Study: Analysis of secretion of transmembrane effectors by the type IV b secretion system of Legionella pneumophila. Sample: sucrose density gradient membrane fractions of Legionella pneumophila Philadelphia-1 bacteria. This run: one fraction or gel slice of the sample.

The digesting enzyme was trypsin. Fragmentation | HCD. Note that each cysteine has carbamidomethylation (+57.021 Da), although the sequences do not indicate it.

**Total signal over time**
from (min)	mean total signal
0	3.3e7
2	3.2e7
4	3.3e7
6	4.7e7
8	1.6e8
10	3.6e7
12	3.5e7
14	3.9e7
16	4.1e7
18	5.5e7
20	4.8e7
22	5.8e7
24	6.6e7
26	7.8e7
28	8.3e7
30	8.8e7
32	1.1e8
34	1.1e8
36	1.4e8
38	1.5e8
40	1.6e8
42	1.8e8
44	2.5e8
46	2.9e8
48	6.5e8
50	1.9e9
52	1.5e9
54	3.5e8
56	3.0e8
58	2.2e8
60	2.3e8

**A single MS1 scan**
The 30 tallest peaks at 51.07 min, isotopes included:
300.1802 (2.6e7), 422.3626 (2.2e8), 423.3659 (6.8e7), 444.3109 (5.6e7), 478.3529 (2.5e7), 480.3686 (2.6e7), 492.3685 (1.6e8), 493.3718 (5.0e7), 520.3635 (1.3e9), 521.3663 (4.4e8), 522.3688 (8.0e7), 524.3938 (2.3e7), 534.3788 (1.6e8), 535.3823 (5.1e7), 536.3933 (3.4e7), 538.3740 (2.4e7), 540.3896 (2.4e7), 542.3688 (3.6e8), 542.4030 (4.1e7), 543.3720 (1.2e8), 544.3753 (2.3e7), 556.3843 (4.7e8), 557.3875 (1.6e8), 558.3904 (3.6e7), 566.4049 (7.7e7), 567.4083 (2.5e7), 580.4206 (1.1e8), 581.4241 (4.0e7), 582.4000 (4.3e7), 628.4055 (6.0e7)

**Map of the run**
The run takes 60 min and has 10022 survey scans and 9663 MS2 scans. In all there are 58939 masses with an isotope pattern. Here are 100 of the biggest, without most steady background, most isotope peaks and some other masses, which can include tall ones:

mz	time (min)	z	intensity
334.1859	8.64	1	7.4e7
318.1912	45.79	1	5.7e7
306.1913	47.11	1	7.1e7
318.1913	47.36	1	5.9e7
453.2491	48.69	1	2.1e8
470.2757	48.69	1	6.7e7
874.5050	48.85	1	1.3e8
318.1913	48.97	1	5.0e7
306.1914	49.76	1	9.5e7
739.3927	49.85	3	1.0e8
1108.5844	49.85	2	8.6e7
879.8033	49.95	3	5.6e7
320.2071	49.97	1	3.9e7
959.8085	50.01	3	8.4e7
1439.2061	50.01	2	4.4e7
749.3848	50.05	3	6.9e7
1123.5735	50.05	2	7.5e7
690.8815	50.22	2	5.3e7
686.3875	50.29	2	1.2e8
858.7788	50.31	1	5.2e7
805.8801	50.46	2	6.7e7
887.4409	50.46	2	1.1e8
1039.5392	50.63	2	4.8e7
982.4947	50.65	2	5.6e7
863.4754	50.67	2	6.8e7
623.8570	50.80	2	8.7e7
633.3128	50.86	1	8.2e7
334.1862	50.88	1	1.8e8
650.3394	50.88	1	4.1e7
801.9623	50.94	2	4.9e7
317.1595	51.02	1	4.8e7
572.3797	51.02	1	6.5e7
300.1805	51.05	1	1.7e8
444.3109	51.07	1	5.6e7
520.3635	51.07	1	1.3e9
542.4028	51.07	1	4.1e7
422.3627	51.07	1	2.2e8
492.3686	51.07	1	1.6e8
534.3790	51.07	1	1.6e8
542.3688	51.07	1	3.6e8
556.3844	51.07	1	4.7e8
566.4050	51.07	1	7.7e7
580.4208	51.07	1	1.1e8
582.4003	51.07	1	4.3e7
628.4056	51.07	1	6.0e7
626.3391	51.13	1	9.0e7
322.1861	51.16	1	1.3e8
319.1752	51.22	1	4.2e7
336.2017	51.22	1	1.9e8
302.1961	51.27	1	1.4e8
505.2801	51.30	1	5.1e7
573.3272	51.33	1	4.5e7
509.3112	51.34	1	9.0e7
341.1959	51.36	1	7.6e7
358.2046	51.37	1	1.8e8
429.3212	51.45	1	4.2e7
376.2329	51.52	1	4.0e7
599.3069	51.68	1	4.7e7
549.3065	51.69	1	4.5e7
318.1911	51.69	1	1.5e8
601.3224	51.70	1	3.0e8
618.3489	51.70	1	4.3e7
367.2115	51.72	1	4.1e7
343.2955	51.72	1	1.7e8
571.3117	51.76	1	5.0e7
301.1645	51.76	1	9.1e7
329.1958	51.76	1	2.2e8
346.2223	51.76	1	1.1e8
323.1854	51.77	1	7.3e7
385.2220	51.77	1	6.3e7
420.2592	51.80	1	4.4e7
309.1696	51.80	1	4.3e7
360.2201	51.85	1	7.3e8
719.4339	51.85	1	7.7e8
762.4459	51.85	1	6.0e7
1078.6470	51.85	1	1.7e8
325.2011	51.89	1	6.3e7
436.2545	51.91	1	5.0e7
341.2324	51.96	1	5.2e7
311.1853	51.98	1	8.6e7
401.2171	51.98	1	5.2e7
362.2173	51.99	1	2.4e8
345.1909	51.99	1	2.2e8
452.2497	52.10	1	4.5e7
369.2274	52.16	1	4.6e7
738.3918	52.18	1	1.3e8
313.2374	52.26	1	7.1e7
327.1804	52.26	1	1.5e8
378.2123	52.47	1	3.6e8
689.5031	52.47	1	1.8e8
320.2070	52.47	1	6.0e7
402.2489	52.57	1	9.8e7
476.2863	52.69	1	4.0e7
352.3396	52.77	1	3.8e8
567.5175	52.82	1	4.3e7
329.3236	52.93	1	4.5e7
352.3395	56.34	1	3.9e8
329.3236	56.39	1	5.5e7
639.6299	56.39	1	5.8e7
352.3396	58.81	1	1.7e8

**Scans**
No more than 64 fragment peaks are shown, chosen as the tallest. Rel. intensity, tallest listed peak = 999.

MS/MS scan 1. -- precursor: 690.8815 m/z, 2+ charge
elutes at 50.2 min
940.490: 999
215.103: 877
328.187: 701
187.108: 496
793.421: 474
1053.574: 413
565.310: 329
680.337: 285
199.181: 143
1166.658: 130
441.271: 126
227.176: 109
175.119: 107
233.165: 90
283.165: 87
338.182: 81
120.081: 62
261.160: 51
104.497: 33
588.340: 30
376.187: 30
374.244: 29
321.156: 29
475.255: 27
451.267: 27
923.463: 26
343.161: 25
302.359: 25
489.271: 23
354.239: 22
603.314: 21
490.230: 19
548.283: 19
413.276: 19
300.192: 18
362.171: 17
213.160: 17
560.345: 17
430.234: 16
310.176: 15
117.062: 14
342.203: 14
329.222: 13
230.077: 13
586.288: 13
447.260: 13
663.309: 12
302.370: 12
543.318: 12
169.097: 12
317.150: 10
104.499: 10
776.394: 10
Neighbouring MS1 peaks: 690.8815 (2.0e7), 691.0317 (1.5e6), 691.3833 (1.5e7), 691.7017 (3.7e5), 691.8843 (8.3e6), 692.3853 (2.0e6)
Explained peaks:
m/z 175.119: y1
m/z 338.182: y2
m/z 451.267: y3
m/z 565.310: y4
m/z 680.337: y5
m/z 793.421: y6
m/z 940.490: y7
m/z 1053.574: y8
m/z 1166.658: y9
m/z 215.103: b2
m/z 328.187: b3
m/z 441.271: b4
m/z 588.340: b5
m/z 321.156: y2-NH3
m/z 548.283: y4-NH3
m/z 663.309: y5-NH3
m/z 776.394: y6-NH3
m/z 923.463: y7-NH3
m/z 310.176: b3-H2O
m/z 187.108: a2
m/z 300.192: a3
m/z 413.276: a4
m/z 560.345: a5
m/z 199.181: int(LL-CO)
m/z 213.160: int(VL)
m/z 227.176: int(LL)
m/z 230.077: int(DN)
m/z 233.165: int(LF-CO)
m/z 261.160: int(LF)
m/z 343.161: int(IDN)
m/z 374.244: int(LLF)
m/z 376.187: int(FID)
m/z 489.271: int(LFID)
m/z 490.230: int(FIDN)
m/z 120.081: immonium F
Top hit: DVLLFIDNIYR
Estimated probability: 99%

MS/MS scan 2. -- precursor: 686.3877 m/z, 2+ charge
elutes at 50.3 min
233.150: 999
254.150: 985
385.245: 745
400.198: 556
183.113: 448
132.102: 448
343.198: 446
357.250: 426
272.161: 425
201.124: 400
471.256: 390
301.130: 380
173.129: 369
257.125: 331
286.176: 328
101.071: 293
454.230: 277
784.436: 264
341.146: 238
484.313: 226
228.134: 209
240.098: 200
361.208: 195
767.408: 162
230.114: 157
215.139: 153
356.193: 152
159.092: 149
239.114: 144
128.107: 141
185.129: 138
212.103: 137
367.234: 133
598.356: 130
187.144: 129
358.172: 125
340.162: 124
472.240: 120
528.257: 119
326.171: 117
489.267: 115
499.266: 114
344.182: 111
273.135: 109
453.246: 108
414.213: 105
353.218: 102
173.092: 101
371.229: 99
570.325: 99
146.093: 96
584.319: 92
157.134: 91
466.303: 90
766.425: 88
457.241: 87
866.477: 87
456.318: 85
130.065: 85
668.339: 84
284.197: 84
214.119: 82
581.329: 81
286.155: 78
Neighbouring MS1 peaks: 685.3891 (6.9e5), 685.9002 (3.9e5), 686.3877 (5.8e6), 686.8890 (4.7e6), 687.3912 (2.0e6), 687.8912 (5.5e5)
Explained peaks:
m/z 132.102: y1
m/z 233.150: y2
m/z 361.208: y3
m/z 489.267: y4
m/z 201.124: b2
m/z 272.161: b3
m/z 385.245: b4
m/z 484.313: b5
m/z 598.356: b6
m/z 784.436: b7
m/z 215.139: y2-H2O
m/z 343.198: y3-H2O
m/z 344.182: y3-NH3
m/z 471.256: y4-H2O
m/z 472.240: y4-NH3
m/z 570.325: y5-H2O
m/z 183.113: b2-H2O
m/z 254.150: b3-H2O
m/z 367.234: b4-H2O
m/z 466.303: b5-H2O
m/z 581.329: b6-NH3
m/z 766.425: b7-H2O
m/z 767.408: b7-NH3
m/z 866.477: b8-NH3
m/z 173.129: a2
m/z 357.250: a4
m/z 456.318: a5
m/z 157.134: int(AL-CO)
m/z 173.092: int(TA)
m/z 185.129: int(AL)
m/z 212.103: int(QT-H2O)
m/z 214.119: int(VN)
m/z 228.134: int(VQ)
m/z 230.114: int(QT)
m/z 257.125: int(QQ)
m/z 273.135: int(NW-CO)
m/z 284.197: int(ALV)
m/z 286.155: int(WV)
m/z 286.176: int(TAL)
m/z 301.130: int(NW)
m/z 340.162: int(QQT-H2O)
m/z 356.193: int(VQQ)
m/z 358.172: int(QQT)
m/z 400.198: int(VNW)
m/z 414.213: int(WVQ)
m/z 457.241: int(VQQT)
m/z 499.266: int(VNWV)
m/z 528.257: int(NWVQ)
m/z 101.071: immonium Q
m/z 159.092: immonium W
Top hit: VTALVNWVQQTL
Estimated probability: 99%

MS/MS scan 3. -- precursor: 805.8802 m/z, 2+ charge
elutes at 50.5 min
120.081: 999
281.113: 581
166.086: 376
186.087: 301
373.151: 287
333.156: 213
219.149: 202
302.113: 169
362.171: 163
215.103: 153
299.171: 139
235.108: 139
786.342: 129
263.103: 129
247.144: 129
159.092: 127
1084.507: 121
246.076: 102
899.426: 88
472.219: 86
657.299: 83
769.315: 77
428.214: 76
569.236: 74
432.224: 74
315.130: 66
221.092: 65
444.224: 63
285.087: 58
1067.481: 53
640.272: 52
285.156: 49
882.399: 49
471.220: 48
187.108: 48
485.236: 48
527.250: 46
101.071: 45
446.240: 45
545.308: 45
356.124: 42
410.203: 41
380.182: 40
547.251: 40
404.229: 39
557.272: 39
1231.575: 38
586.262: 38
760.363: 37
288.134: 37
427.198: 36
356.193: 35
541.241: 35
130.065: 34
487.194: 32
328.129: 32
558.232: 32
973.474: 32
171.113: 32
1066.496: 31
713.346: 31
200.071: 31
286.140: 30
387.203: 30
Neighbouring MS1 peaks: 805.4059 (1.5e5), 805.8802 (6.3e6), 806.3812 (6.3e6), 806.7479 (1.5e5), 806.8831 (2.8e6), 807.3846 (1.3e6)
Explained peaks:
m/z 166.086: y1
m/z 281.113: y2
m/z 380.182: y3
m/z 527.250: y4
m/z 302.113: b2
m/z 373.151: b3
m/z 472.219: b4
m/z 586.262: b5
m/z 657.299: b6
m/z 786.342: b7
m/z 899.426: b8
m/z 1084.507: b10
m/z 1231.575: b11
m/z 263.103: y2-H2O
m/z 362.171: y3-H2O
m/z 569.236: b5-NH3
m/z 640.272: b6-NH3
m/z 769.315: b7-NH3
m/z 882.399: b8-NH3
m/z 1066.496: b10-H2O
m/z 1067.481: b10-NH3
m/z 444.224: a4
m/z 171.113: int(AV)
m/z 186.087: int(NA)
m/z 187.108: int(VD-CO)
m/z 215.103: int(VD)
m/z 219.149: int(FV-CO)
m/z 247.144: int(FV)
m/z 285.156: int(AVN)
m/z 286.140: int(DAV)
m/z 299.171: int(LGQ)
m/z 315.130: int(NAE)
m/z 333.156: int(GQF)
m/z 356.193: int(AVNA)
m/z 428.214: int(NAEL)
m/z 432.224: int(GQFV)
m/z 446.240: int(LGQF)
m/z 101.071: immonium Q
m/z 120.081: immonium F
m/z 159.092: immonium W
Top hit: WDAVNAELGQFVDF
Estimated probability: 99%

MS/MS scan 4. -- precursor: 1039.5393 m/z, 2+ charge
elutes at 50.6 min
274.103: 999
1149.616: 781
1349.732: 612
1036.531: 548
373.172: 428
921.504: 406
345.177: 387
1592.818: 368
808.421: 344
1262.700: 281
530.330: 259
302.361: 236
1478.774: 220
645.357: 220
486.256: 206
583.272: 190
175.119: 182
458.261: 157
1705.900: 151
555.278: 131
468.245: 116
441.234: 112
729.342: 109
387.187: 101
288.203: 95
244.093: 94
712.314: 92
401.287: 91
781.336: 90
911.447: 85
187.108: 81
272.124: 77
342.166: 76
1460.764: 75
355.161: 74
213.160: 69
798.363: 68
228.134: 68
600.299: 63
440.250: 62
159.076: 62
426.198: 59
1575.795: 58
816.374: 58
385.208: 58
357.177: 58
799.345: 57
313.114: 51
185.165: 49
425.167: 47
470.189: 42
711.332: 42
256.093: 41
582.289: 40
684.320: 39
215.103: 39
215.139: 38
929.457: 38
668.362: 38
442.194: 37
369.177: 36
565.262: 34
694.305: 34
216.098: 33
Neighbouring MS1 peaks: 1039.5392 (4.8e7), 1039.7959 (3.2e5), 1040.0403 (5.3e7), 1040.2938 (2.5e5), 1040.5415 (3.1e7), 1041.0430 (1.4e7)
Explained peaks:
m/z 175.119: y1
m/z 288.203: y2
m/z 401.287: y3
m/z 530.330: y4
m/z 645.357: y5
m/z 808.421: y6
m/z 921.504: y7
m/z 1036.531: y8
m/z 1149.616: y9
m/z 1262.700: y10
m/z 1349.732: y11
m/z 1478.774: y12
m/z 1592.818: y13
m/z 1705.900: y14
m/z 159.076: b2
m/z 274.103: b3
m/z 373.172: b4
m/z 486.256: b5
m/z 600.299: b6
m/z 729.342: b7
m/z 816.374: b8
m/z 929.457: b9
m/z 1460.764: y12-H2O
m/z 1575.795: y13-NH3
m/z 256.093: b3-H2O
m/z 355.161: b4-H2O
m/z 468.245: b5-H2O
m/z 582.289: b6-H2O
m/z 583.272: b6-NH3
m/z 711.332: b7-H2O
m/z 712.314: b7-NH3
m/z 798.363: b8-H2O
m/z 799.345: b8-NH3
m/z 911.447: b9-H2O
m/z 345.177: a4
m/z 458.261: a5
m/z 185.165: int(VL-CO)
m/z 187.108: int(DV-CO)
m/z 213.160: int(VL)
m/z 215.103: int(DV)
m/z 216.098: int(NE-CO)
m/z 228.134: int(LN)
m/z 244.093: int(NE)
m/z 272.124: int(GDV)
m/z 357.177: int(LNE)
m/z 385.208: int(GDVL)
Top hit: TGDVLNESILDLYDEILR
Estimated probability: 50%
Close rivals: TGDVLNESILDLYDELLR (confidence 50%)
The I/L forms fit the peaks equally well.

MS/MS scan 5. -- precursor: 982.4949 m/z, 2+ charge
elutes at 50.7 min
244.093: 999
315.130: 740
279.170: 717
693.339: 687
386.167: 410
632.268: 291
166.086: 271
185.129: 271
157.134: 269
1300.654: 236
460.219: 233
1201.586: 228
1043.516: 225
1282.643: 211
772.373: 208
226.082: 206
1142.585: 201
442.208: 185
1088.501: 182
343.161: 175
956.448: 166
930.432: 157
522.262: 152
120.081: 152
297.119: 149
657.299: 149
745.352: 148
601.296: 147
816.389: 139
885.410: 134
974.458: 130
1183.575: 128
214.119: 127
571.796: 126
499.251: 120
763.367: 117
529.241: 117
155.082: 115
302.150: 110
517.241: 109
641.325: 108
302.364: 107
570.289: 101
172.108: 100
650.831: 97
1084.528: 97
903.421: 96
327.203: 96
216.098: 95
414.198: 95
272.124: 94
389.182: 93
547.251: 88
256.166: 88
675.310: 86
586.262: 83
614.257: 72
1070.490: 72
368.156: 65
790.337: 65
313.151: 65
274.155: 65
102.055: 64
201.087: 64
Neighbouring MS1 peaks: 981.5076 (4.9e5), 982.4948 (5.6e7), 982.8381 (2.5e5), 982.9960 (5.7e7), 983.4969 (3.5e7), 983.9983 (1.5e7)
Explained peaks:
m/z 166.086: y1
m/z 279.170: y2
m/z 313.151: b4
m/z 460.219: b5
m/z 547.251: b6
m/z 675.310: b8
m/z 790.337: b9
m/z 903.421: b10
m/z 974.458: b11
m/z 1088.501: b12
m/z 1201.586: b13
m/z 1300.654: b14
m/z 442.208: b5-H2O
m/z 529.241: b6-H2O
m/z 586.262: b7-H2O
m/z 657.299: b8-H2O
m/z 885.410: b10-H2O
m/z 956.448: b11-H2O
m/z 1070.490: b12-H2O
m/z 1183.575: b13-H2O
m/z 1282.643: b14-H2O
m/z 216.098: int(SGA)
m/z 244.093: int(GAD)
m/z 256.166: int(AAL)
m/z 272.124: int(EAA)
m/z 297.119: int(NEA-H2O)
m/z 302.150: int(PGF)
m/z 315.130: int(NEA)
m/z 327.203: int(NLV)
m/z 343.161: int(VNE)
m/z 386.167: int(NEAA)
m/z 389.182: int(PGFS)
m/z 414.198: int(DLAN)
m/z 517.241: int(PGFSGA)
m/z 102.055: immonium E
m/z 120.081: immonium F
Top hit: GTPGFSGADLANLVNEAALF
Estimated probability: 99%

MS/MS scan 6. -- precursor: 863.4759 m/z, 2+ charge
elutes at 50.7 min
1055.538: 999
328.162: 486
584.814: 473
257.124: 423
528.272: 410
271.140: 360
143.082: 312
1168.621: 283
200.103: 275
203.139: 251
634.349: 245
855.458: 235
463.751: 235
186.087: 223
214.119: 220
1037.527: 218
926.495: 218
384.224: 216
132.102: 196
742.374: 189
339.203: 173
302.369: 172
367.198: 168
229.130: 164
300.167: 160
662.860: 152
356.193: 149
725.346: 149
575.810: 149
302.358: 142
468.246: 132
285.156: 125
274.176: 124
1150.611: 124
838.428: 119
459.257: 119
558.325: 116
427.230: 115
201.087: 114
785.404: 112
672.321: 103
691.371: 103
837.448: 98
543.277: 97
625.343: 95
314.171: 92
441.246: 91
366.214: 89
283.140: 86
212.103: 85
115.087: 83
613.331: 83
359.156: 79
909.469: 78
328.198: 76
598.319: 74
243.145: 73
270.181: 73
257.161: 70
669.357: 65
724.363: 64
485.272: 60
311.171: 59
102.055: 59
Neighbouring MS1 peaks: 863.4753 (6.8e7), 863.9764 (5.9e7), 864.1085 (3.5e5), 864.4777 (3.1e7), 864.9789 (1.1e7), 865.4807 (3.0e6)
Explained peaks:
m/z 132.102: y1
m/z 203.139: y2
m/z 274.176: y3
m/z 459.257: y6
m/z 558.325: y7
m/z 200.103: b2
m/z 271.140: b3
m/z 384.224: b4
m/z 485.272: b5
m/z 613.331: b6
m/z 742.374: b7
m/z 855.458: b8
m/z 926.495: b9
m/z 1055.538: b10
m/z 1168.621: b11
m/z 366.214: b4-H2O
m/z 367.198: b4-NH3
m/z 468.246: b5-NH3
m/z 724.363: b7-H2O
m/z 725.346: b7-NH3
m/z 837.448: b8-H2O
m/z 838.428: b8-NH3
m/z 909.469: b9-NH3
m/z 1037.527: b10-H2O
m/z 1150.611: b11-H2O
m/z 243.145: a3
m/z 115.087: int(AA-CO)
m/z 143.082: int(AA)
m/z 186.087: int(GGA)
m/z 201.087: int(AE)
m/z 214.119: int(VGG)
m/z 257.124: int(GGAA)
m/z 270.181: int(IVG)
m/z 285.156: int(VGGA)
m/z 314.171: int(ELA)
m/z 359.156: int(TQE)
m/z 102.055: immonium E
Top hit: QAAITQELAEIVGGAAAL
Estimated probability: 99%

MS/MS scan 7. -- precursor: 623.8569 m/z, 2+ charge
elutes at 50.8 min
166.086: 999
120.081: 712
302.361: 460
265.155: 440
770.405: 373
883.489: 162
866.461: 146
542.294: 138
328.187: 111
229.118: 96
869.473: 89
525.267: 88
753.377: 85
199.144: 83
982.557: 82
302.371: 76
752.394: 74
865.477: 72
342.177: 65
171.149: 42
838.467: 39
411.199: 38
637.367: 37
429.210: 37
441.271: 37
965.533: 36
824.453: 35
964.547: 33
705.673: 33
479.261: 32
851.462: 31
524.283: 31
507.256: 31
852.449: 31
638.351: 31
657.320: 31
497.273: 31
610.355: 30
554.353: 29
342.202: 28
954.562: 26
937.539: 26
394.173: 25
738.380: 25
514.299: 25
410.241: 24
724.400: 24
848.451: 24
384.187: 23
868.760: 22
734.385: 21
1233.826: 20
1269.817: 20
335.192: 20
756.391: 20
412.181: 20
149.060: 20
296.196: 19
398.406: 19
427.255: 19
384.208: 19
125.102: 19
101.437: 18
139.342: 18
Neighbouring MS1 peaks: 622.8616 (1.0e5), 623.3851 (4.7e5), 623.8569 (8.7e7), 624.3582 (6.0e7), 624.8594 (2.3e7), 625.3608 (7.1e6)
Explained peaks:
m/z 166.086: y1
m/z 265.155: y2
m/z 342.177: b4
m/z 429.210: b5
m/z 542.294: b6
m/z 770.405: b8
m/z 883.489: b9
m/z 982.557: b10
m/z 411.199: b5-H2O
m/z 412.181: b5-NH3
m/z 524.283: b6-H2O
m/z 525.267: b6-NH3
m/z 637.367: b7-H2O
m/z 638.351: b7-NH3
m/z 752.394: b8-H2O
m/z 753.377: b8-NH3
m/z 865.477: b9-H2O
m/z 866.461: b9-NH3
m/z 964.547: b10-H2O
m/z 965.533: b10-NH3
m/z 514.299: a6
m/z 954.562: a10
m/z 171.149: int(VV-CO)
m/z 199.144: int(VV)
m/z 229.118: int(LD)
m/z 328.187: int(DLV)
m/z 342.202: int(LLD)
m/z 427.255: int(DLVV)
m/z 441.271: int(LDLV)
m/z 120.081: immonium F
Top hit: LGGNSLLDLVVF
Estimated probability: 99%

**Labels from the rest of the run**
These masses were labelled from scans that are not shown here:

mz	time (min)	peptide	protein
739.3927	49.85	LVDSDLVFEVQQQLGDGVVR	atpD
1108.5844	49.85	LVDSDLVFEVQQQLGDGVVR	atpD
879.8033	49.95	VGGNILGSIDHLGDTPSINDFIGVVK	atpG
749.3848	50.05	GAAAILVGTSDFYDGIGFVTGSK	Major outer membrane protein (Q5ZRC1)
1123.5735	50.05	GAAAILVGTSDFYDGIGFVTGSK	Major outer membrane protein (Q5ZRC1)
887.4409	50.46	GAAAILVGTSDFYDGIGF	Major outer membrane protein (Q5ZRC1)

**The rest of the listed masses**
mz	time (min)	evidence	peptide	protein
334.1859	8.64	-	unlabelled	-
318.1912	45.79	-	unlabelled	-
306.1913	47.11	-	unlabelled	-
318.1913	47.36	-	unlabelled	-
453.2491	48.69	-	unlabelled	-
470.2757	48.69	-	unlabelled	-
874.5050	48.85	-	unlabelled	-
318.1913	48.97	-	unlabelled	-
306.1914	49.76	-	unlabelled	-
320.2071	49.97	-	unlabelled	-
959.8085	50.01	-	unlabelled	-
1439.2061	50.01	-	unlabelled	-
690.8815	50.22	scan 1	DVLLFIDNIYR	atpD
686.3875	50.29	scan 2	VTALVNWVQQTL	Chymotrypsinogen A (P00766) of Bos taurus, a contaminant
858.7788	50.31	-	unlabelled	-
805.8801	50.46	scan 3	WDAVNAELGQFVDF	Major outer membrane protein (Q5ZRC1)
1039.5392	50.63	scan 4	TGDVLNESILDLYDEILR (I or L uncertain)	pcm
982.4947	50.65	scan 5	GTPGFSGADLANLVNEAALF	ftsH
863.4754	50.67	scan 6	QAAITQELAEIVGGAAAL	atpG
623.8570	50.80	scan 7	LGGNSLLDLVVF	sdhA
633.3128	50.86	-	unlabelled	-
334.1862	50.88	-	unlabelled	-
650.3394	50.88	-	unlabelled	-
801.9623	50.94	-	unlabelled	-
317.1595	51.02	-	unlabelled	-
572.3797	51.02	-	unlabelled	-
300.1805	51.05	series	likely an ethoxylated polymer, in a series 44.026 Da apart in neutral mass	-
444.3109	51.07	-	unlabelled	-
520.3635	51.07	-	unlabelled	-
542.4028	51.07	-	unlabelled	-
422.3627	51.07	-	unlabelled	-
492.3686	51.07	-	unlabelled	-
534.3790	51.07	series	likely an ethoxylated polymer, in a series 44.026 Da apart in neutral mass	-
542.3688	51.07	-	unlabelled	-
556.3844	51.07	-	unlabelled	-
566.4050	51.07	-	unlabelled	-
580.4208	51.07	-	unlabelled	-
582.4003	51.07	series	likely an ethoxylated polymer, in a series 44.026 Da apart in neutral mass	-
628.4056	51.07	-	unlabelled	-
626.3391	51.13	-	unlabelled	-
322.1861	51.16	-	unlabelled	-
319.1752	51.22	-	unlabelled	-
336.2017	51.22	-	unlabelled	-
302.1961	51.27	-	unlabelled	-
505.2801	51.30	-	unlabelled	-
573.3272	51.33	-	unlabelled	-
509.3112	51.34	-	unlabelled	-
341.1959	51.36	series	likely an ethoxylated polymer, in a series 44.026 Da apart in neutral mass	-
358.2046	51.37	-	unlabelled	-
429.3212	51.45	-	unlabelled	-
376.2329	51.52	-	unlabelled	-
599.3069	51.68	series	likely an ethoxylated polymer, in a series 44.026 Da apart in neutral mass	-
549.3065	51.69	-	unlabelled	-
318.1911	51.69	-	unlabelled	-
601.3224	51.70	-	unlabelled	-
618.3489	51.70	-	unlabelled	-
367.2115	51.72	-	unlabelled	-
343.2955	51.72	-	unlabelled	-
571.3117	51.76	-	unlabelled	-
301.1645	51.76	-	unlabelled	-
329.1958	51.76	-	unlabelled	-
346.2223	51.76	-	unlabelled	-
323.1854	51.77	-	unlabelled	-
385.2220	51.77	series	likely an ethoxylated polymer, in a series 44.026 Da apart in neutral mass	-
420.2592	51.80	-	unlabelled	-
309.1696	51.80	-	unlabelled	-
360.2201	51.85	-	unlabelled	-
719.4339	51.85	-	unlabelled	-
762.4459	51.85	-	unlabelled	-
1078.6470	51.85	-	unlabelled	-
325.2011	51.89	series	likely an ethoxylated polymer, in a series 44.026 Da apart in neutral mass	-
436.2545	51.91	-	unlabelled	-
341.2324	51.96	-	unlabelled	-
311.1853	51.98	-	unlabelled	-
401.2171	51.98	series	likely an ethoxylated polymer, in a series 44.026 Da apart in neutral mass	-
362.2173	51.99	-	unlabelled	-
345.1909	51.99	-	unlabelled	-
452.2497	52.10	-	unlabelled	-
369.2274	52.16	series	likely an ethoxylated polymer, in a series 44.026 Da apart in neutral mass	-
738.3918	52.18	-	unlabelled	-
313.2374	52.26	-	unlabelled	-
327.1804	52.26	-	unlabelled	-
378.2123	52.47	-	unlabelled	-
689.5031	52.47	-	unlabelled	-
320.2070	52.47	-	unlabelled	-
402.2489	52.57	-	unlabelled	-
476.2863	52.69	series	likely an ethoxylated polymer, in a series 44.026 Da apart in neutral mass	-
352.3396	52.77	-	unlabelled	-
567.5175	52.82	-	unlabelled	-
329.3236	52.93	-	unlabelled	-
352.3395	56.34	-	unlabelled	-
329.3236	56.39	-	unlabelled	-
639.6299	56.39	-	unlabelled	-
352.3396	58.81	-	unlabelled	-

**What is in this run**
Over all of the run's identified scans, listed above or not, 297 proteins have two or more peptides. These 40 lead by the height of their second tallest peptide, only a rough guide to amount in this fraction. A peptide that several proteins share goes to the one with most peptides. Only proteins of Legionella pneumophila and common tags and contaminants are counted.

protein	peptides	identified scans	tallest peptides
Major outer membrane protein (lpg2961, Q5ZRC1)	31	113	1.1e8 7.5e7 6.7e7
ATP synthase gamma chain (atpG, Q5ZRA0)	11	28	6.8e7 5.6e7 3.4e6
ATP synthase subunit beta (atpD, Q5ZRA1)	35	172	1.0e8 5.3e7 3.2e7
Chymotrypsinogen A (P00766, Bos taurus), a common contaminant	8	71	1.2e8 3.9e7 3.4e7
ATP synthase subunit alpha 2 (atpA2, Q5ZR99)	34	106	3.3e7 2.7e7 1.7e7
Chaperonin GroEL (groEL, Q5ZXP3)	34	179	3.9e7 2.3e7 5.4e6
DUF945 domain-containing protein (JBJ86_08235, A0AAN5T1A0)	42	159	2.7e7 2.0e7 1.3e7
Helix-turn-helix domain-containing protein (JBJ86_03145, A0AAN5SZX5)	7	10	2.8e7 1.9e7 2.1e6
Periplasmic chaperone PpiD (JBJ86_07665, A0AAN5PJ34)	22	35	1.8e7 1.1e7 3.8e6
Cytochrome bd-I ubiquinol oxidase subunit CydA (JBJ86_12405, A0AAN5PJI9)	7	10	2.6e7 1.1e7 3.7e6
Cell shape-determining protein MreB (mreB_1, A0A0C9N220)	15	37	1.5e7 1.0e7 6.3e6
Ancillary SecYEG translocon subunit (NCTC12000_01670, A0A378K431)	6	10	1.3e7 9.8e6 3.0e5
DotO (dotO, O54567)	15	18	1.1e7 9.6e6 2.3e6
Efflux RND transporter periplasmic adaptor subunit (JBK99_12765, A0AAN5PQV9)	9	9	9.8e6 9.0e6 3.1e6
Elongation factor Tu (tuf1, Q5ZYP5)	14	25	8.6e6 8.0e6 5.3e6
enoyl-CoA hydratase (JBJ86_02880, A0AAN5PHH2)	24	40	9.0e6 7.8e6 2.8e6
Universal stress protein (uspA, A0A130PQU0)	8	15	8.3e6 7.4e6 5.3e5
Transporter (JBJ86_07890, A0A128XDU8)	21	83	1.2e7 7.1e6 3.4e6
Trypsin (P00761, Sus scrofa), a common contaminant	10	28	1.8e7 7.1e6 3.8e6
Cell division protein FtsZ (ftsZ, Q5ZSB0)	13	24	1.6e7 7.0e6 3.0e6
Large ribosomal subunit protein uL4 (rplD, Q5ZYP2)	9	13	2.1e7 6.5e6 5.6e6
Protein HflK (hflK, Q5ZY88)	16	26	2.3e7 6.3e6 3.9e6
ATP synthase subunit delta (atpH, Q5ZR98)	8	18	2.2e7 6.2e6 5.5e6
NADH-quinone oxidoreductase (JBJ86_04390, A0AAN5PEI8)	26	63	2.2e7 6.1e6 3.9e6
NADH-quinone oxidoreductase subunit F (nuoF, A0AAN5PGK9)	11	14	7.6e6 5.9e6 3.5e6
AsmA domain-containing protein (lpg0900, Q5ZX33)	9	11	8.3e6 5.7e6 5.5e6
DUF1189 domain-containing protein (JBJ86_13235, A0AAN5PJ16)	7	11	6.3e6 5.7e6 3.1e5
serine-type D-Ala-D-Ala carboxypeptidase (JBK99_02155, A0A4T1ZLM0)	15	34	7.6e6 5.3e6 3.0e6
Protein HflC (hflC, A0A2S6FBK2)	19	34	1.7e7 4.7e6 3.9e6
IcmF protein (icmF, O54529)	7	8	9.7e6 4.6e6 3.4e6
ATP-dependent zinc metalloprotease FtsH (ftsH, A0AAN5T7W4)	25	40	5.6e7 4.4e6 2.9e6
Protein RecA (recA, Q5ZUJ7)	16	34	2.1e7 4.3e6 2.8e6
Protein-export membrane protein SecF (secF, Q5ZU08)	9	16	5.4e6 4.2e6 1.2e6
Succinate dehydrogenase flavoprotein subunit (sdhA, Q5ZY43)	30	72	8.7e7 4.0e6 2.4e6
Protein BatD (JBJ86_04035, A0AAN5PF87)	8	13	1.1e7 4.0e6 4.4e5
Small ribosomal subunit protein uS3 (rpsC, Q5ZYN7)	8	11	1.2e7 4.0e6 5.6e5
Dihydrolipoyllysine-residue succinyltransferase component of 2-oxoglutarate dehydrogenase complex (sucB, Q5ZY40)	12	25	7.1e6 3.9e6 2.2e6
Tol-Pal system protein TolQ (tolQ, A0A2S6ERX1)	3	5	3.9e7 3.9e6 6.4e5
Sulfate transporter (cynT_1, A0A378K3R2)	10	11	4.0e6 3.7e6 3.5e6
Large ribosomal subunit protein uL1 (rplA, Q5ZYQ3)	12	57	5.0e6 3.4e6 3.0e6